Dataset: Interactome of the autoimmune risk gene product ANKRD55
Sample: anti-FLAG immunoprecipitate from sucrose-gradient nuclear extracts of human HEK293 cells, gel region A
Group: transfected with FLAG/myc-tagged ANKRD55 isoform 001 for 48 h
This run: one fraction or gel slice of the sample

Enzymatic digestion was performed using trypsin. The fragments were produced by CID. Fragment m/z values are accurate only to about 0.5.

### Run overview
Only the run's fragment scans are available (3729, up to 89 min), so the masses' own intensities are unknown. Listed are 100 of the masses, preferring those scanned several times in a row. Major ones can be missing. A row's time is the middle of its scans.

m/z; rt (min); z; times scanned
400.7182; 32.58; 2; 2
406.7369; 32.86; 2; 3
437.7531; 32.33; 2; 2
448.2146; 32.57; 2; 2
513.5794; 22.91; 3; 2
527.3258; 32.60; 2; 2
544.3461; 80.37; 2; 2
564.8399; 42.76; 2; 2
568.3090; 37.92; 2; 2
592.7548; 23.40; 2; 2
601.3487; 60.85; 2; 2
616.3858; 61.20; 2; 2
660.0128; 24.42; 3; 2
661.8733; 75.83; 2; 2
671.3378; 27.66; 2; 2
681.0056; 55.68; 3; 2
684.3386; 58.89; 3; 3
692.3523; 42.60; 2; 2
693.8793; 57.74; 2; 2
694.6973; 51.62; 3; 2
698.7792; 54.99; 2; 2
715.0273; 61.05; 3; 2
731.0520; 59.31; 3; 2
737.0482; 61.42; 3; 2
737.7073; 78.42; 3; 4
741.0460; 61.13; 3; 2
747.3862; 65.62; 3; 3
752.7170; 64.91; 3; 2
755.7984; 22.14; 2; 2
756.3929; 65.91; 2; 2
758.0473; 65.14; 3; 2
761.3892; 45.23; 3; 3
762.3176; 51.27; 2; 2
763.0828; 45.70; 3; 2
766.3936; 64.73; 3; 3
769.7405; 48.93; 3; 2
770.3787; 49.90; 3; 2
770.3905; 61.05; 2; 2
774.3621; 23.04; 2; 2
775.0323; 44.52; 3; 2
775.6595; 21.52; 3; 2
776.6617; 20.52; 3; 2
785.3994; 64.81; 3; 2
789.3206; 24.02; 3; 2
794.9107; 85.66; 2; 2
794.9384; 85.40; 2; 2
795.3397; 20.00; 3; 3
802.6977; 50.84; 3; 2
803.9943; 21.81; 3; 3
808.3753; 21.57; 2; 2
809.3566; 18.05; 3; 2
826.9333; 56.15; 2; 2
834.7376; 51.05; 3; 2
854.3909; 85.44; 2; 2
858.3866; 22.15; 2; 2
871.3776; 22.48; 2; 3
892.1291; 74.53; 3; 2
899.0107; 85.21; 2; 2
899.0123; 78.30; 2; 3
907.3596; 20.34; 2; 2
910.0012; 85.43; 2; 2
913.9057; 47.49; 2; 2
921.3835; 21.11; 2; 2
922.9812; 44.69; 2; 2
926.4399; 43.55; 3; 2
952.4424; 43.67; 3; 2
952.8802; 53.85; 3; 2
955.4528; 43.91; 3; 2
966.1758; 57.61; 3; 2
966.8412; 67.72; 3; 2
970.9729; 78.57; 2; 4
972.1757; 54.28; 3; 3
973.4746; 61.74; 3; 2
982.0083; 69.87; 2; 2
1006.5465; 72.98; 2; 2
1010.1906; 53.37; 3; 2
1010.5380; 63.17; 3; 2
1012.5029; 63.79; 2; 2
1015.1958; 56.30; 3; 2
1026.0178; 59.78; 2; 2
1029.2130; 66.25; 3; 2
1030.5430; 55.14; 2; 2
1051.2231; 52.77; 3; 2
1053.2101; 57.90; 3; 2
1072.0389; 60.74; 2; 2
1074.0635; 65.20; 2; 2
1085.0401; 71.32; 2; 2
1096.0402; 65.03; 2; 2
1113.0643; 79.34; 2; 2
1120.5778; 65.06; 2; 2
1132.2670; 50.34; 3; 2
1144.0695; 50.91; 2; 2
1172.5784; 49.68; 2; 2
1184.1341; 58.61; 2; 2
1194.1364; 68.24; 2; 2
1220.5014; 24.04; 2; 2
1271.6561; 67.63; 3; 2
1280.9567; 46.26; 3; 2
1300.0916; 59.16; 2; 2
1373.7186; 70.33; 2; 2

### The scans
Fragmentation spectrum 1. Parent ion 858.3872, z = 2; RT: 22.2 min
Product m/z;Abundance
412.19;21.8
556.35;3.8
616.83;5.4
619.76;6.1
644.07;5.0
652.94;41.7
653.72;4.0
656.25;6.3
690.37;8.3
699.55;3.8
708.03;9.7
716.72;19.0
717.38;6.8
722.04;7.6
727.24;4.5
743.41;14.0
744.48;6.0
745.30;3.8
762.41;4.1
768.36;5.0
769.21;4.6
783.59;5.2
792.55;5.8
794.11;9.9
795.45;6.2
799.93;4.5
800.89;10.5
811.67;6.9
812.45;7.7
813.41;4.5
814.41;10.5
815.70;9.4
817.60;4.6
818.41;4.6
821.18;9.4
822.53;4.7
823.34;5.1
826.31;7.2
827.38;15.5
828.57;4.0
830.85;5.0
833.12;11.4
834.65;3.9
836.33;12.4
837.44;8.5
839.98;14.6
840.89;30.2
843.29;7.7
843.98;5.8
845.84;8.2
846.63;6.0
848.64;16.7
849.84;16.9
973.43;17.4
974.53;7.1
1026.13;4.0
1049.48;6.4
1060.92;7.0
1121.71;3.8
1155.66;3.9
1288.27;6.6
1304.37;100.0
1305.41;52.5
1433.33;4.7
Identified fragments: 690.37 = y7; 973.43 = y10 +PGE; 1304.37 = y13 +PM(+15.99)S; 652.94 = y13++; 716.72 = y14++ +Q; 800.89 = y16++ +PA; 412.19 = b4; 656.25 = b6 +PM(+15.99); 743.41 = b7 +S; 708.03 = y14-H2O++; 823.34 = b8-NH3; 744.48 = b7 iso1; 974.53 = y10 iso1; 1305.41 = y13 iso1
Best hit: DPAQPM(+15.99)SPGEATQSGAR
Est. probability: 0.99
Protein: Myb-binding protein 1A (MYBBP1A, Q9BQG0)

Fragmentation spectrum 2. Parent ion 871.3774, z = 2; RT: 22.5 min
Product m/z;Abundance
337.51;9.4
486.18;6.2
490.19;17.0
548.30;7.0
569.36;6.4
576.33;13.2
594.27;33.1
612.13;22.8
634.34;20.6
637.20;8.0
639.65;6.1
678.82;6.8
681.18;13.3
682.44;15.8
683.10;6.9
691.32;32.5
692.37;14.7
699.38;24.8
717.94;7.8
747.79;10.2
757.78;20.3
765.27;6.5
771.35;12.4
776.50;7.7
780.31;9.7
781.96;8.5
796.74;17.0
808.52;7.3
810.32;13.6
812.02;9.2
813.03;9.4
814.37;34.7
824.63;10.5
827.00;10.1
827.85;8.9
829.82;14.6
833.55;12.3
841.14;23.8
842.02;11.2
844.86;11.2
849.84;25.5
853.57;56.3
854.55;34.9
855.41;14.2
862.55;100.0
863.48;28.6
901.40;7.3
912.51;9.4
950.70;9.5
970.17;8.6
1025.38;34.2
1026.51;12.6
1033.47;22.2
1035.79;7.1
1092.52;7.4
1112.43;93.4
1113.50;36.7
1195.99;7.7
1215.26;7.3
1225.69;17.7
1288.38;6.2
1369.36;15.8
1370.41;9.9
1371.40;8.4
Identified fragments: 490.19 = y6; 634.34 = y8 +SG; 691.32 = y9 +G; 1025.38 = y13; 1112.43 = y14 +S; 1225.69 = y15 +I; 1369.36 = y17 +GS; 814.37 = y21++; 612.13 = b9-H2O; 699.38 = b10-H2O; 1033.47 = b14-H2O; 862.55 = precursor-H2O++; 692.37 = y9 iso1; 1026.51 = y13 iso1; 1113.50 = y14 iso1; 1370.41 = y17 iso1
Best hit: GGSGGGGSISGGGYGSGGGSGGR
Est. probability: 0.90
Protein: Keratin, type II cytoskeletal 2 epidermal (KRT2, P35908) (or a close relative), a common contaminant

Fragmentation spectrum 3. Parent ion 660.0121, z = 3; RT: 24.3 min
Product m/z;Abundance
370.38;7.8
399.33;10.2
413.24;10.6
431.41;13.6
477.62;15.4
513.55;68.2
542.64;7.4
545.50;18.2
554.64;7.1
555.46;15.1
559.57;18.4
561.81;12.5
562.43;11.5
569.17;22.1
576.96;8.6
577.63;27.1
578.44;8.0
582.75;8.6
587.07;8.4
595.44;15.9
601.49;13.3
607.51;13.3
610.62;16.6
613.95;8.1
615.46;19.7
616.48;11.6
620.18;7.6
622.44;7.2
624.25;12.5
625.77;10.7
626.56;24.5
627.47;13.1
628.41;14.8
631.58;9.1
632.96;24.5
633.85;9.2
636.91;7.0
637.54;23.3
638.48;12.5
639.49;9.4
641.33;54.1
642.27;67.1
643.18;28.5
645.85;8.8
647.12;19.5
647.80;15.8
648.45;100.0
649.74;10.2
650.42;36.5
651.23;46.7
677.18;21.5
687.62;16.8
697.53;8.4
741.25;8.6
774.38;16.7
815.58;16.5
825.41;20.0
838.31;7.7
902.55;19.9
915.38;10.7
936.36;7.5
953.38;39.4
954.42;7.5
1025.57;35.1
Identified fragments: 431.41 = y3 +QQR; 559.57 = y4 +Q; 687.62 = y5 +Q; 815.58 = y6 +Q; 1025.57 = y8 +PL; 513.55 = y8++; 577.63 = y9++ +Q; 641.33 = y10++ +Q; 677.18 = y11++ +A; 741.25 = y12++ +Q; 370.38 = b3 +LQQ; 626.56 = b5 +QQ; 697.53 = b6 +A; 953.38 = b8 +QQ; 477.62 = b8++; 582.75 = b10++ +PL; 902.55 = b15++; 627.47 = b5 iso1; 954.42 = b8 iso1
Best hit: LQQQQAQQPLQQQQQR
Est. probability: 0.99
Protein: Integrator complex subunit 7 (INTS7, Q9NVH2)

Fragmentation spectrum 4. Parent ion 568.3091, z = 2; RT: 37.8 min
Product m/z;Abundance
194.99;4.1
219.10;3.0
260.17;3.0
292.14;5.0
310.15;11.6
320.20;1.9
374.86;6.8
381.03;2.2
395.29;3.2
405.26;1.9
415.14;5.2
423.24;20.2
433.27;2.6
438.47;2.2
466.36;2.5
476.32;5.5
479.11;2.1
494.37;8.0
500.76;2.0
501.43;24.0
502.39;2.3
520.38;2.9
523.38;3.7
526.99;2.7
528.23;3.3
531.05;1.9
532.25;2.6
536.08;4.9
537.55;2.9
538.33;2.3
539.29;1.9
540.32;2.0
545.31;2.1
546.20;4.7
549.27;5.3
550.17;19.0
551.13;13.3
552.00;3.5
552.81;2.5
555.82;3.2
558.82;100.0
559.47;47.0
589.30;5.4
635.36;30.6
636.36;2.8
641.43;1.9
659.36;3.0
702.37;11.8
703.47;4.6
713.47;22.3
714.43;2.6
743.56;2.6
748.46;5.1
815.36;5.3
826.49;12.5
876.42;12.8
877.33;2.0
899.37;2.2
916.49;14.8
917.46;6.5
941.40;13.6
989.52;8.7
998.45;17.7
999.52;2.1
Identified fragments: 260.17 = y2 +IK; 501.43 = y4 +IQ; 713.47 = y6 +PD; 826.49 = y7 +L; 941.40 = y8 +D; 998.45 = y9 +G; 310.15 = b3 +HGD; 423.24 = b4 +L; 520.38 = b5 +P; 635.36 = b6 +D; 748.46 = b7 +I; 876.42 = b8 +Q; 989.52 = b9 +I; 292.14 = b3-H2O; 405.26 = b4-H2O; 395.29 = a4; 558.82 = precursor-H2O++; 636.36 = b6 iso1; 714.43 = y6 iso1; 877.33 = b8 iso1; 999.52 = y9 iso1
Best hit: HGDLPDIQIK
Est. probability: 0.99
Protein: DNA-dependent protein kinase catalytic subunit (PRKDC, P78527)

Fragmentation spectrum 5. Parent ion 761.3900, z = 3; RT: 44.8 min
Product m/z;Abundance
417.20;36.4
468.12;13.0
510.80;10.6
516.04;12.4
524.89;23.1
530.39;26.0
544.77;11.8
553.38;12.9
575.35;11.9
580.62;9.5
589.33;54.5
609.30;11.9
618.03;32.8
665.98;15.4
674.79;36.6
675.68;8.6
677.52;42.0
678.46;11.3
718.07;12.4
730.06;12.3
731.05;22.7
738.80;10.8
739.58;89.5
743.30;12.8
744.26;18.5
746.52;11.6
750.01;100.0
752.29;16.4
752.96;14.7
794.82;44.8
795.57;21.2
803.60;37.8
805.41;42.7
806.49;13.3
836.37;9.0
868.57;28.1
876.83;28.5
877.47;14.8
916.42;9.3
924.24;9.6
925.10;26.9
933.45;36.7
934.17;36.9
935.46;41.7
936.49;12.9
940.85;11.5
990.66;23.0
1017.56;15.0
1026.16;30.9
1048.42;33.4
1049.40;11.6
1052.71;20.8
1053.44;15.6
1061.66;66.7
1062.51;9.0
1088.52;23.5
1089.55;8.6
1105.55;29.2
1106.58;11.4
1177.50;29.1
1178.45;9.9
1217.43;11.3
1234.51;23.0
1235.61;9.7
Identified fragments: 1105.55 = y9; 553.38 = y9++; 933.45 = b9; 1177.50 = b11 +DE; 589.33 = b11++; 868.57 = b16++; 990.66 = b18++ +ED; 743.30 = y6-H2O; 1088.52 = y9-NH3; 916.42 = b9-NH3; 752.29 = b14-H2O++; 524.89 = b10++ or y8++; 618.03 = y10++ or b12++; 1048.42 = y8 or b10; 1234.51 = y10 or b12; 1089.55 = y9-NH3 iso1; 1106.58 = y9 iso1; 1178.45 = b11 iso1
Best hit: GKLFDSTIADEGTWTLEDRK
Est. probability: 0.70
Could also be: anything else (confidence 0.30)
Protein: NudC domain-containing protein 2 (NUDCD2, Q8WVJ2), if the peptide is right

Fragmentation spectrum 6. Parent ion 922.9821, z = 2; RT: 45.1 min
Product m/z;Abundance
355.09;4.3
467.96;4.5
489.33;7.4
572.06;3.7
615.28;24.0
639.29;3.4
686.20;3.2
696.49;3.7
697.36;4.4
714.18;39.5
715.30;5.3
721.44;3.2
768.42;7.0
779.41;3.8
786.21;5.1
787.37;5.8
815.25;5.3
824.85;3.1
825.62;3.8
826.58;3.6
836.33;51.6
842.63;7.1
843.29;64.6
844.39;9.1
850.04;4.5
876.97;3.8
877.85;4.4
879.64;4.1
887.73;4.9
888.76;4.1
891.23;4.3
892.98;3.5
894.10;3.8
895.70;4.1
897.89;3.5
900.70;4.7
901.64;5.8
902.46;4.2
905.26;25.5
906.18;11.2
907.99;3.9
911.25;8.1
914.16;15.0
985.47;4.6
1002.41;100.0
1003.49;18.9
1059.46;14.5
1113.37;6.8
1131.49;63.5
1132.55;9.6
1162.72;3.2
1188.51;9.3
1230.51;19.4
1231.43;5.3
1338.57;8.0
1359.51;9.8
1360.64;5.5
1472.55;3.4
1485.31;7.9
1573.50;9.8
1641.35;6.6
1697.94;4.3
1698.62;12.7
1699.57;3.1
Identified fragments: 489.33 = y4; 905.26 = y8; 1002.41 = y9 +P; 1131.49 = y10 +E; 1230.51 = y11 +V; 1359.51 = y12 +E; 1472.55 = y13 +L; 1573.50 = y14 +T; 787.37 = y14++; 615.28 = b5; 714.18 = b6 +V; 843.29 = b7 +E; 1698.62 = b15; 985.47 = y9-NH3; 1113.37 = y10-H2O; 355.09 = b3-H2O; 1338.57 = b12-H2O; 815.25 = a7; 914.16 = precursor-H2O++; 715.30 = b6 iso1; 844.39 = b7 iso1; 906.18 = y8 iso1; 1003.49 = y9 iso1; 1132.55 = y10 iso1; 1231.43 = y11 iso1; 1360.64 = y12 iso1; 1699.57 = b15 iso1
Best hit: (+57.02)-TITLEVEPSDTIENVK
Est. probability: 0.70
Could also be: anything else (confidence 0.30)
Protein: Ubiquitin-ribosomal protein eL40 fusion protein (UBA52, P62987) (or a close relative), if the peptide is right

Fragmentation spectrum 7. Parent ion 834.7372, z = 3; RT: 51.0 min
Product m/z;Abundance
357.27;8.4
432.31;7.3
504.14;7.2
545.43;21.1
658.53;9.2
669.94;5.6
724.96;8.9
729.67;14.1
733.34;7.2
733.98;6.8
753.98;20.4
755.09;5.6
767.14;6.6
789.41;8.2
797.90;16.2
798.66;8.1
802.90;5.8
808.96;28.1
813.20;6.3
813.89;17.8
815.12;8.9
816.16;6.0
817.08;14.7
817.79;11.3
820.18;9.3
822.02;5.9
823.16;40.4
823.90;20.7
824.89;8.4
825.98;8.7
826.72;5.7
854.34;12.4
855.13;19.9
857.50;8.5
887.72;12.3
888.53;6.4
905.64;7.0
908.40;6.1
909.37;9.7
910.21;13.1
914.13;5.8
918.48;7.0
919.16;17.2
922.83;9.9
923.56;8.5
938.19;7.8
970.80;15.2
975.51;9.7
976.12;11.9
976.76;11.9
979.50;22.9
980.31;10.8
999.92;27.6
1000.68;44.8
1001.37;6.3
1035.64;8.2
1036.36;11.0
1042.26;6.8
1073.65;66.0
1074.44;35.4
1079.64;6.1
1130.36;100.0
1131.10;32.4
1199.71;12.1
Identified fragments: 432.31 = y3 +QER; 545.43 = y4 +L; 658.53 = y5 +I; 729.67 = y6 +A; 857.50 = y7 +Q; 970.80 = y8 +L; 1073.65 = y17++; 1130.36 = y18++ +L; 753.98 = y18+++; 357.27 = b3 +NEL; 908.40 = b7; 767.14 = b12++; 823.16 = b13++ +L; 887.72 = b14++ +Q; 979.50 = b16++ +AI; 1036.36 = b17++ +L; 914.13 = b15-H2O++
Best hit: NELM(+15.99)YQLEQDHDLQAILQER
Est. probability: 0.99
Protein: ATP-dependent RNA helicase A (DHX9, Q08211)

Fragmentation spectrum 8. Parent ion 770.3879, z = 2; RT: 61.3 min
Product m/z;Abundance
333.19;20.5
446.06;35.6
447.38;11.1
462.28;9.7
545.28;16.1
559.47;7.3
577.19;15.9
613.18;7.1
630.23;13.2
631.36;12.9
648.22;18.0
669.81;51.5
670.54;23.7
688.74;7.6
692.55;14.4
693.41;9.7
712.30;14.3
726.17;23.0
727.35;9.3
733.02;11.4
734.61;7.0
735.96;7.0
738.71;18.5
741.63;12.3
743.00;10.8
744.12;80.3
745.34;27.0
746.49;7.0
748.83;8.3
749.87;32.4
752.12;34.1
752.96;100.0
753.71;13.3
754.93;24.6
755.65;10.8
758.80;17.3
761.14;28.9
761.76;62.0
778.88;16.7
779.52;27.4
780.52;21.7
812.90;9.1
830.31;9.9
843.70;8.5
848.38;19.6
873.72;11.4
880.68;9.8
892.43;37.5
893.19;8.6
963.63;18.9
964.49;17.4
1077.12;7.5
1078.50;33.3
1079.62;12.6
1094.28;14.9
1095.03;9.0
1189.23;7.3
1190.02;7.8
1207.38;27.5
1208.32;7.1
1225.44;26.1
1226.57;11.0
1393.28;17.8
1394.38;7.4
Identified fragments: 333.19 = y3 +GEK; 446.06 = y4 +L; 545.28 = y5 +V; 692.55 = y6 +F; 779.52 = y7 +S; 892.43 = y8 +I; 963.63 = y9 +A; 1078.50 = y10 +D; 1225.44 = y11 +M(+15.99); 613.18 = y11++; 669.81 = y12++ +L; 462.28 = b4; 577.19 = b5 +D; 648.22 = b6 +A; 848.38 = b8 +IS; 1094.28 = b10 +FV; 1207.38 = b11 +L; 630.23 = b6-H2O; 830.31 = b8-H2O; 761.76 = precursor-H2O++; 1079.62 = y10 iso1; 1208.32 = b11 iso1; 1226.57 = y11 iso1
Best hit: SNLM(+15.99)DAISFVLGEK
Est. probability: 0.99
Protein: Structural maintenance of chromosomes protein 1A (SMC1A, Q14683)

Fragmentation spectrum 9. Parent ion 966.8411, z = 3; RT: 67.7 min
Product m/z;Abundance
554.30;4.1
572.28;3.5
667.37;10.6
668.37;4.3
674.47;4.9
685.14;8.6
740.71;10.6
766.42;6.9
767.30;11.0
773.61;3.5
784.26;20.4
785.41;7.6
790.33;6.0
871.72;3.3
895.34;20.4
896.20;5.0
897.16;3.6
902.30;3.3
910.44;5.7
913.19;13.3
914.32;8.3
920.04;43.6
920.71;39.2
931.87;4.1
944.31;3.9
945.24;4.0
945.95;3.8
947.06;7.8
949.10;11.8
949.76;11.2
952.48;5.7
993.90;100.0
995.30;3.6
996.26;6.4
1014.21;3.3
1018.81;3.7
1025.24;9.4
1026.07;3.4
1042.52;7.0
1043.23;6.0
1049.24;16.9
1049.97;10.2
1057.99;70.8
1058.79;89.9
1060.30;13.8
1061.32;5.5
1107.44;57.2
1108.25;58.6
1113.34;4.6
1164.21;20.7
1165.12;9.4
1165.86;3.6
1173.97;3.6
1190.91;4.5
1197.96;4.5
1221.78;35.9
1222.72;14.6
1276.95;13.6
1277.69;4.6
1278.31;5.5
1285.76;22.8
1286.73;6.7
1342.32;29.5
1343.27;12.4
Identified fragments: 740.71 = y13++; 920.04 = y16++ +PYV; 993.90 = y17++ +F; 1057.99 = y18++ +E; 1107.44 = y19++ +V; 1164.21 = y20++ +L; 1221.78 = y21++ +D; 1285.76 = y22++ +Q; 1342.32 = y23++ +L; 572.28 = b5; 685.14 = b6 +L; 784.26 = b7 +V; 913.19 = b8 +E; 1060.30 = b9 +F; 949.76 = b16++; 1197.96 = b21++; 767.30 = b13++ or b7-NH3; 895.34 = b8-H2O or y23+++; 785.41 = b7 iso1; 914.32 = b8 iso1; 1061.32 = b9 iso1
Best hit: SQLQDLVEFPYVNLHNEVVGIIESR
Est. probability: 0.99
Protein: Nuclear pore complex protein Nup160 (NUP160, Q12769)

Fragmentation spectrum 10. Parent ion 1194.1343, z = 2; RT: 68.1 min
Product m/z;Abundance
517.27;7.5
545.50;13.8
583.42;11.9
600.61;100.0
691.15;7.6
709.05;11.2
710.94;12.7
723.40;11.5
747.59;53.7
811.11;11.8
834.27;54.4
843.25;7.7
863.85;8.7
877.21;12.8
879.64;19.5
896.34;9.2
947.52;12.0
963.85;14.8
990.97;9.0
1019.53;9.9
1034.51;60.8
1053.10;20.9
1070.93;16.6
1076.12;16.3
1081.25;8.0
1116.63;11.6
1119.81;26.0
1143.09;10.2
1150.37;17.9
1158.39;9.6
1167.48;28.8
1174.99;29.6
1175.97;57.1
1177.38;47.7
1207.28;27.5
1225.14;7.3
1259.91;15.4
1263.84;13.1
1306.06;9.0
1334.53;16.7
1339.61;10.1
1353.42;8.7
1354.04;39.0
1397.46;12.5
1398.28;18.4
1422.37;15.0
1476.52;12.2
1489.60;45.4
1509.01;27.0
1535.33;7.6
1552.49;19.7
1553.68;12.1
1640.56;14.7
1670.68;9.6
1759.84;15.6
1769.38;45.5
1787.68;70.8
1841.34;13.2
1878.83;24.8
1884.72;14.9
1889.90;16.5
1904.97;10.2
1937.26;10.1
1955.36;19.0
Identified fragments: 600.61 = y6; 747.59 = y7 +M(+15.99); 834.27 = y8 +S; 947.52 = y9 +L; 1034.51 = y10 +S; 1334.53 = y13 +ATQ; 1476.52 = y15 +AA; 1759.84 = y18 +GLL; 1787.68 = b19; 1884.72 = b20 +P
Best hit: DLSAAGIGLLAAATQSLSM(+15.99)PASLGR
Est. probability: 0.90
Protein: Matrin-3 (MATR3, P43243)

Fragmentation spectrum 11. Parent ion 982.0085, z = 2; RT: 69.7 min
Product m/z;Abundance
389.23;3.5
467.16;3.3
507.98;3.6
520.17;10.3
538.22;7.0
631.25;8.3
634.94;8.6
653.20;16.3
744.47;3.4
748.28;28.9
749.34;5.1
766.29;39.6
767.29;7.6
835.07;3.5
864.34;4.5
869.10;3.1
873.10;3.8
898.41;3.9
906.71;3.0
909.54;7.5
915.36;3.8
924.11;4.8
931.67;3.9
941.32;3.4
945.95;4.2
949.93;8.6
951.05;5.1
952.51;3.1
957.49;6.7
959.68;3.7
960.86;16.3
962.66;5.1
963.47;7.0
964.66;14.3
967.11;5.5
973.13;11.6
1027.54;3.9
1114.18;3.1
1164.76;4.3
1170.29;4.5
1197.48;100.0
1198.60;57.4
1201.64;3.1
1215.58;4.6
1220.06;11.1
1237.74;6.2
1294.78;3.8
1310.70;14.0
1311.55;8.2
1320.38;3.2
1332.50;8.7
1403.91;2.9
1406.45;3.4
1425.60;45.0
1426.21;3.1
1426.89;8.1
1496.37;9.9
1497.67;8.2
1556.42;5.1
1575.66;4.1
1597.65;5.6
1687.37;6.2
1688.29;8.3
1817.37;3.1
Identified fragments: 389.23 = y3 +LEK; 631.25 = y5 +EL; 744.47 = y6 +I; 1197.48 = y10; 1310.70 = y11 +L; 1425.60 = y12 +D; 1597.65 = y14 +TA; 873.10 = y15++ +M(+15.99); 467.16 = b4; 538.22 = b5 +A; 653.20 = b6 +D; 766.29 = b7 +L; 1332.50 = b12; 520.17 = b5-H2O; 748.28 = b7-H2O; 1201.64 = b11-H2O; 973.13 = precursor-H2O++; 749.34 = b7-H2O iso1; 767.29 = b7 iso1; 1198.60 = y10 iso1; 1311.55 = y11 iso1
Best hit: AFM(+15.99)TADLPNELIELLEK
Est. probability: 0.99
Protein: Clathrin heavy chain 1 (CLTC, Q00610) (or a close relative)

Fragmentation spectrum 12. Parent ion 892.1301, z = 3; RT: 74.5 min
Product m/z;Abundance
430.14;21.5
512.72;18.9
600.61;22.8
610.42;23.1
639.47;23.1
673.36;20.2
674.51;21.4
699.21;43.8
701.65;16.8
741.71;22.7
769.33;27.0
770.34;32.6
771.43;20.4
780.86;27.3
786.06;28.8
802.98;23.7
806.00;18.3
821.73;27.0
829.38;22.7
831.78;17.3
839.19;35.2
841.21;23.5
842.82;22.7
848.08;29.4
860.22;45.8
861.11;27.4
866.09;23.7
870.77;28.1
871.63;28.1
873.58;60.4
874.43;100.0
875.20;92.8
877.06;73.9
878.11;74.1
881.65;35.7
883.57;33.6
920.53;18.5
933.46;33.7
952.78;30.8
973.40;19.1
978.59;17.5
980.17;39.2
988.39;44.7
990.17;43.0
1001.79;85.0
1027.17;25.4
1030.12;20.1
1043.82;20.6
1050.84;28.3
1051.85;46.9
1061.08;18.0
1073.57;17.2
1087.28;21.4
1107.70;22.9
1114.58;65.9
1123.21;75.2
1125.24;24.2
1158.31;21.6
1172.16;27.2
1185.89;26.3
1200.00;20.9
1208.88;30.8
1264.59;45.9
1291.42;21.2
Identified fragments: 430.14 = y4; 699.21 = y7 +VVA; 770.34 = y8 +A; 883.57 = y9 +L; 1001.79 = y19++; 1050.84 = y20++ +V; 1107.70 = y21++ +I; 877.06 = b8; 952.78 = b17++; 988.39 = b18++ +A; 1087.28 = b20++ +VV; 1123.21 = b21++ +A; 1158.31 = b22++ +A; 1264.59 = b24++ +VL; 512.72 = y15+++ or b9++; 771.43 = y8 iso1
Best hit: NAM(+15.99)QIVGFM(+15.99)DHEAESVLAVVAAVLK
Est. probability: 0.90
Protein: Unconventional myosin-Ib (MYO1B, O43795)

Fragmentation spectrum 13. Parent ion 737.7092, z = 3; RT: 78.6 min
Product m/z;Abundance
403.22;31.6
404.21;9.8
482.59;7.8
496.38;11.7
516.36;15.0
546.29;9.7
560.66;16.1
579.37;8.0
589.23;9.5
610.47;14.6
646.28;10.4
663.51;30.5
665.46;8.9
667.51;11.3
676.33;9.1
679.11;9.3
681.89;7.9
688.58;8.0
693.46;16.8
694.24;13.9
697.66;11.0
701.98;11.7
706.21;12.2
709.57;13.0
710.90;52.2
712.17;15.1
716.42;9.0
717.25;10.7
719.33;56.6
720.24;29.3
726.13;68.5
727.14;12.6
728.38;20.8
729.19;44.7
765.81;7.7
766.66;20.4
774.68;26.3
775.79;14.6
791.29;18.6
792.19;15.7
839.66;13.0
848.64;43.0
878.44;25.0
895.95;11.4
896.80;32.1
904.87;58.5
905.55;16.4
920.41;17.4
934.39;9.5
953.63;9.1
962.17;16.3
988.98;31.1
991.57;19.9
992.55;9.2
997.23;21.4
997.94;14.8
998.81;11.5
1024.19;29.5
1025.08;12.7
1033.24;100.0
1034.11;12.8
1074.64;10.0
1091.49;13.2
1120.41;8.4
Identified fragments: 403.22 = y4; 516.36 = y5 +I; 663.51 = y6 +F; 791.29 = y7 +Q; 920.41 = y8 +E; 1091.49 = y10 +GN; 546.29 = y10++; 667.51 = y12++ +LE; 717.25 = y13++ +V; 878.44 = b8; 991.57 = b9 +L; 496.38 = b9++; 1120.41 = b10 +E; 589.23 = b11++ +G; 710.90 = b13++ +NE; 848.64 = b15++ +QF; 904.87 = b16++ +I; 962.17 = b17++ +N; 1033.24 = b19++ +AA; 774.68 = y14++ or b14++; 404.21 = y4 iso1; 992.55 = b9 iso1
Best hit: LGEHNIDVLEGNEQFINAAK
Est. probability: 0.99
Protein: Trypsin (P00761, Sus scrofa), a common contaminant

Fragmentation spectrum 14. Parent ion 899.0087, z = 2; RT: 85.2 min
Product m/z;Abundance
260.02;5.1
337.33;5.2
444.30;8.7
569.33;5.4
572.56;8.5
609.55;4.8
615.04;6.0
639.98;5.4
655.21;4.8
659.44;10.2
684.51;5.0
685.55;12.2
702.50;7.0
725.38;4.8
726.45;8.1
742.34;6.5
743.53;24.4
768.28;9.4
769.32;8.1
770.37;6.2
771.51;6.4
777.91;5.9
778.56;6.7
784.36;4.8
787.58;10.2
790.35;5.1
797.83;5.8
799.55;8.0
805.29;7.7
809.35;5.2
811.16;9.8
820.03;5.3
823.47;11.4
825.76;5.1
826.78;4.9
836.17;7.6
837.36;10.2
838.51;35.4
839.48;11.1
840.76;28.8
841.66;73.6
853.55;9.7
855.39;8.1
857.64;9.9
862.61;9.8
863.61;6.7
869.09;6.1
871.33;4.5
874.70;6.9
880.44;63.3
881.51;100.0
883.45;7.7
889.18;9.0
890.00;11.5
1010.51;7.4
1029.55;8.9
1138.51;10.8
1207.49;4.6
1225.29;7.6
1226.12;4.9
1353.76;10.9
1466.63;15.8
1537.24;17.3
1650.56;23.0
Identified fragments: 260.02 = y2 +LK; 444.30 = y4 +LA; 572.56 = y5 +Q; 659.44 = y6 +S; 787.58 = y7 +Q; 1029.55 = y9 +EL; 841.66 = y15++; 655.21 = b6; 768.28 = b7 +I; 1010.51 = b9 +EL; 1138.51 = b10 +Q; 1353.76 = b12 +SQ; 1466.63 = b13 +L; 883.45 = y8-NH3; 880.44 = b8-NH3; 1207.49 = b11-H2O; 890.00 = precursor-H2O++
Best hit: NVQALEIELQSQLALK
Est. probability: 0.99
Protein: Keratin, type I cytoskeletal 10 (KRT10, P13645) (or a close relative), a common contaminant

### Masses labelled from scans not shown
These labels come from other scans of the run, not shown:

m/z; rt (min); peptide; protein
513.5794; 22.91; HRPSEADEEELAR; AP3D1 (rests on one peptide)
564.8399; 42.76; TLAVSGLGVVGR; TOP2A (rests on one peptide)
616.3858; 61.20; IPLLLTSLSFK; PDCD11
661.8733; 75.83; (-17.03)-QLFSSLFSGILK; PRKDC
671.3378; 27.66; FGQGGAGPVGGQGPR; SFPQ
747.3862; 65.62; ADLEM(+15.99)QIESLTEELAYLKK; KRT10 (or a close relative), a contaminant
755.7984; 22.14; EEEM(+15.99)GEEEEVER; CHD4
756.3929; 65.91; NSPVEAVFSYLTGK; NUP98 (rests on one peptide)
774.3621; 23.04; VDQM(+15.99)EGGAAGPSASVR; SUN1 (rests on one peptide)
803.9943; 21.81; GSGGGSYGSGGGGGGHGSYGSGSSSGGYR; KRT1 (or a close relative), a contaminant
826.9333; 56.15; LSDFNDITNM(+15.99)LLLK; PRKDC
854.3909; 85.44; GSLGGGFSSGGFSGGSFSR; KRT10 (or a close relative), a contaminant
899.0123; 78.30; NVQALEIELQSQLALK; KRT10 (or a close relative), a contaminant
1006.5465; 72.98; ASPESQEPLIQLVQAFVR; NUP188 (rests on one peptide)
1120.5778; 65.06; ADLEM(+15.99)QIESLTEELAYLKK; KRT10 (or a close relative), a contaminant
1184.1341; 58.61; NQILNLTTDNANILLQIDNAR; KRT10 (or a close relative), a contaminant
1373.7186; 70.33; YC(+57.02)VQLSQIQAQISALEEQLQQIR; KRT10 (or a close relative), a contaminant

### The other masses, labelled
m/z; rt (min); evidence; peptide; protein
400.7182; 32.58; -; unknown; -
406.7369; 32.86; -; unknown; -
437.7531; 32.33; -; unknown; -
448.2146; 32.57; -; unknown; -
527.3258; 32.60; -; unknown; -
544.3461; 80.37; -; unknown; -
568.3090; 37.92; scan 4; HGDLPDIQIK; PRKDC
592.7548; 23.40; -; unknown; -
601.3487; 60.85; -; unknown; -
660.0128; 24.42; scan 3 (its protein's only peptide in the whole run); LQQQQAQQPLQQQQQR; INTS7 (rests on one peptide)
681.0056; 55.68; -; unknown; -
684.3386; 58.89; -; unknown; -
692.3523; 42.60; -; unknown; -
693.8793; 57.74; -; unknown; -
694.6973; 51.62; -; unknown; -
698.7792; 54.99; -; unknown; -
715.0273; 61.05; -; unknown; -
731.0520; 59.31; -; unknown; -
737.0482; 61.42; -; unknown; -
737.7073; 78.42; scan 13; LGEHNIDVLEGNEQFINAAK; Trypsin (P00761) of Sus scrofa, a contaminant
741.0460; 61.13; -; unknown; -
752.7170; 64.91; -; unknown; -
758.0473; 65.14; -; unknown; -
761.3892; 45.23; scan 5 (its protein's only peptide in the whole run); GKLFDSTIADEGTWTLEDRK (uncertain); NUDCD2, if the peptide is right (rests on one peptide)
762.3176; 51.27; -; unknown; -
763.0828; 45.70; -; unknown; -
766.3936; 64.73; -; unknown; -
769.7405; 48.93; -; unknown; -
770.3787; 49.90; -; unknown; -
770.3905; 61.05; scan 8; SNLM(+15.99)DAISFVLGEK; SMC1A
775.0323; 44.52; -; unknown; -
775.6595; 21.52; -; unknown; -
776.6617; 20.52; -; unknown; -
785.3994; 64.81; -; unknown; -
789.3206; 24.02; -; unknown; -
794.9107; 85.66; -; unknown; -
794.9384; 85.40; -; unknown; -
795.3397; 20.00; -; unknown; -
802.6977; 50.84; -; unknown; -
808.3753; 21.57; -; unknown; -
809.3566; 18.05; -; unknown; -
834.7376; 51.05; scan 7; NELM(+15.99)YQLEQDHDLQAILQER; DHX9
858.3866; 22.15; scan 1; DPAQPM(+15.99)SPGEATQSGAR; MYBBP1A
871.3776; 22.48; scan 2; GGSGGGGSISGGGYGSGGGSGGR; KRT2 (or a close relative), a contaminant
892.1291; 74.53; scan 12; NAM(+15.99)QIVGFM(+15.99)DHEAESVLAVVAAVLK; MYO1B
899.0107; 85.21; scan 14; NVQALEIELQSQLALK; KRT10 (or a close relative), a contaminant
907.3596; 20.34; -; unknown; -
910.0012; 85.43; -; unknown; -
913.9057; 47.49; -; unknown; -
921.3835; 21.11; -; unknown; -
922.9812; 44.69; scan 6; (+57.02)-TITLEVEPSDTIENVK (uncertain); UBA52 (or a close relative), if the peptide is right
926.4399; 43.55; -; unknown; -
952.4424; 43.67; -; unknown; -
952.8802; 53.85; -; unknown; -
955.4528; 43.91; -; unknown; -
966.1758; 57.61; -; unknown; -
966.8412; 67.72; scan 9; SQLQDLVEFPYVNLHNEVVGIIESR; NUP160
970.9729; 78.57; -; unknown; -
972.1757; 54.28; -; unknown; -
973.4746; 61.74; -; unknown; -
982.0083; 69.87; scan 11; AFM(+15.99)TADLPNELIELLEK; CLTC (or a close relative)
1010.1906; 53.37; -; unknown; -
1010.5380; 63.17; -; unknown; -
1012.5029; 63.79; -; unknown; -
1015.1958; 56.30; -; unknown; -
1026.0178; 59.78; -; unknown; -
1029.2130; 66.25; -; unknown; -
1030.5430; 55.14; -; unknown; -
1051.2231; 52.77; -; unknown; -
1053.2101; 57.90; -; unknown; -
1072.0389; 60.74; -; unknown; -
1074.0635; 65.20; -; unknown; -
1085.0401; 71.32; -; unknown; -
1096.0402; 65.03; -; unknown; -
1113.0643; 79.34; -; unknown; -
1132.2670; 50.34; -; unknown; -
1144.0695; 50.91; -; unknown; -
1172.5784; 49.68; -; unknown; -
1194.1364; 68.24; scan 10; DLSAAGIGLLAAATQSLSM(+15.99)PASLGR; MATR3
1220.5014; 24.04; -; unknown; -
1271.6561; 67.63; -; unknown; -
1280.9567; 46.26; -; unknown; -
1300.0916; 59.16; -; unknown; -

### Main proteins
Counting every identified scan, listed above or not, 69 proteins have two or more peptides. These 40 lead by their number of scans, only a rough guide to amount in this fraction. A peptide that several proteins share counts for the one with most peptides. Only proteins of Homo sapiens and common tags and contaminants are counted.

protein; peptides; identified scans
DNA-dependent protein kinase catalytic subunit (PRKDC, P78527); 66; 74
Keratin, type I cytoskeletal 10 (KRT10, P13645), a common contaminant; 26; 49
Keratin, type II cytoskeletal 1 (KRT1, P04264), a common contaminant; 28; 42
Ankyrin repeat domain-containing protein 55 (ANKRD55, Q3KP44); 22; 34
ATP-dependent RNA helicase A (DHX9, Q08211); 27; 32
Trypsin (P00761, Sus scrofa), a common contaminant; 10; 32
Structural maintenance of chromosomes protein 1A (SMC1A, Q14683); 26; 27
Keratin, type I cytoskeletal 9 (KRT9, P35527), a common contaminant; 18; 27
Keratin, type II cytoskeletal 2 epidermal (KRT2, P35908), a common contaminant; 17; 23
Poly [ADP-ribose] polymerase 1 (PARP1, P09874); 18; 20
Structural maintenance of chromosomes protein 3 (SMC3, Q9UQE7); 17; 17
Nucleolar RNA helicase 2 (DDX21, Q9NR30); 16; 16
Nuclear pore complex protein Nup205 (NUP205, Q92621); 15; 16
tRNA (34-2'-O)-methyltransferase regulator WDR6 (WDR6, Q9NNW5); 12; 13
E3 ubiquitin-protein ligase MIB1 (MIB1, Q86YT6); 10; 13
Splicing factor, proline- and glutamine-rich (SFPQ, P23246); 8; 12
Midasin (MDN1, Q9NU22); 11; 11
Nuclear pore complex protein Nup160 (NUP160, Q12769); 10; 11
U5 small nuclear ribonucleoprotein 200 kDa helicase (SNRNP200, O75643); 10; 10
Heterogeneous nuclear ribonucleoprotein U (HNRNPU, Q00839); 9; 10
Keratin, type II cytoskeletal 5 (KRT5, P13647), a common contaminant; 9; 10
C-1-tetrahydrofolate synthase, cytoplasmic (MTHFD1, P11586); 9; 9
Insulin receptor substrate 4 (IRS4, O14654); 8; 9
Splicing factor 3B subunit 3 (SF3B3, Q15393); 8; 8
Matrin-3 (MATR3, P43243); 7; 8
Pre-mRNA-processing-splicing factor 8 (PRPF8, Q6P2Q9); 7; 7
E3 SUMO-protein ligase RanBP2 (RANBP2, P49792); 7; 7
Clathrin heavy chain 1 (CLTC, Q00610); 7; 7
Nucleolin (NCL, P19338); 6; 7
Nuclear pore complex protein Nup107 (NUP107, P57740); 6; 6
SWI/SNF-related matrix-associated actin-dependent regulator of chromatin subfamily A member 5 (SMARCA5, O60264); 6; 6
FACT complex subunit SPT16 (SUPT16H, Q9Y5B9); 6; 6
RNA cytidine acetyltransferase (NAT10, Q9H0A0); 5; 6
Protein ELYS (AHCTF1, Q8WYP5); 5; 5
HEAT repeat-containing protein 1 (HEATR1, Q9H583); 5; 5
Myb-binding protein 1A (MYBBP1A, Q9BQG0); 5; 5
Angiomotin (AMOT, Q4VCS5); 5; 5
Keratin, type I cytoskeletal 16 (KRT16, P08779) (or a close relative), a common contaminant; 5; 5
Heat shock 70 kDa protein 1A (HSPA1A, P0DMV8); 5; 5
Protein RRP5 homolog (PDCD11, Q14690); 4; 5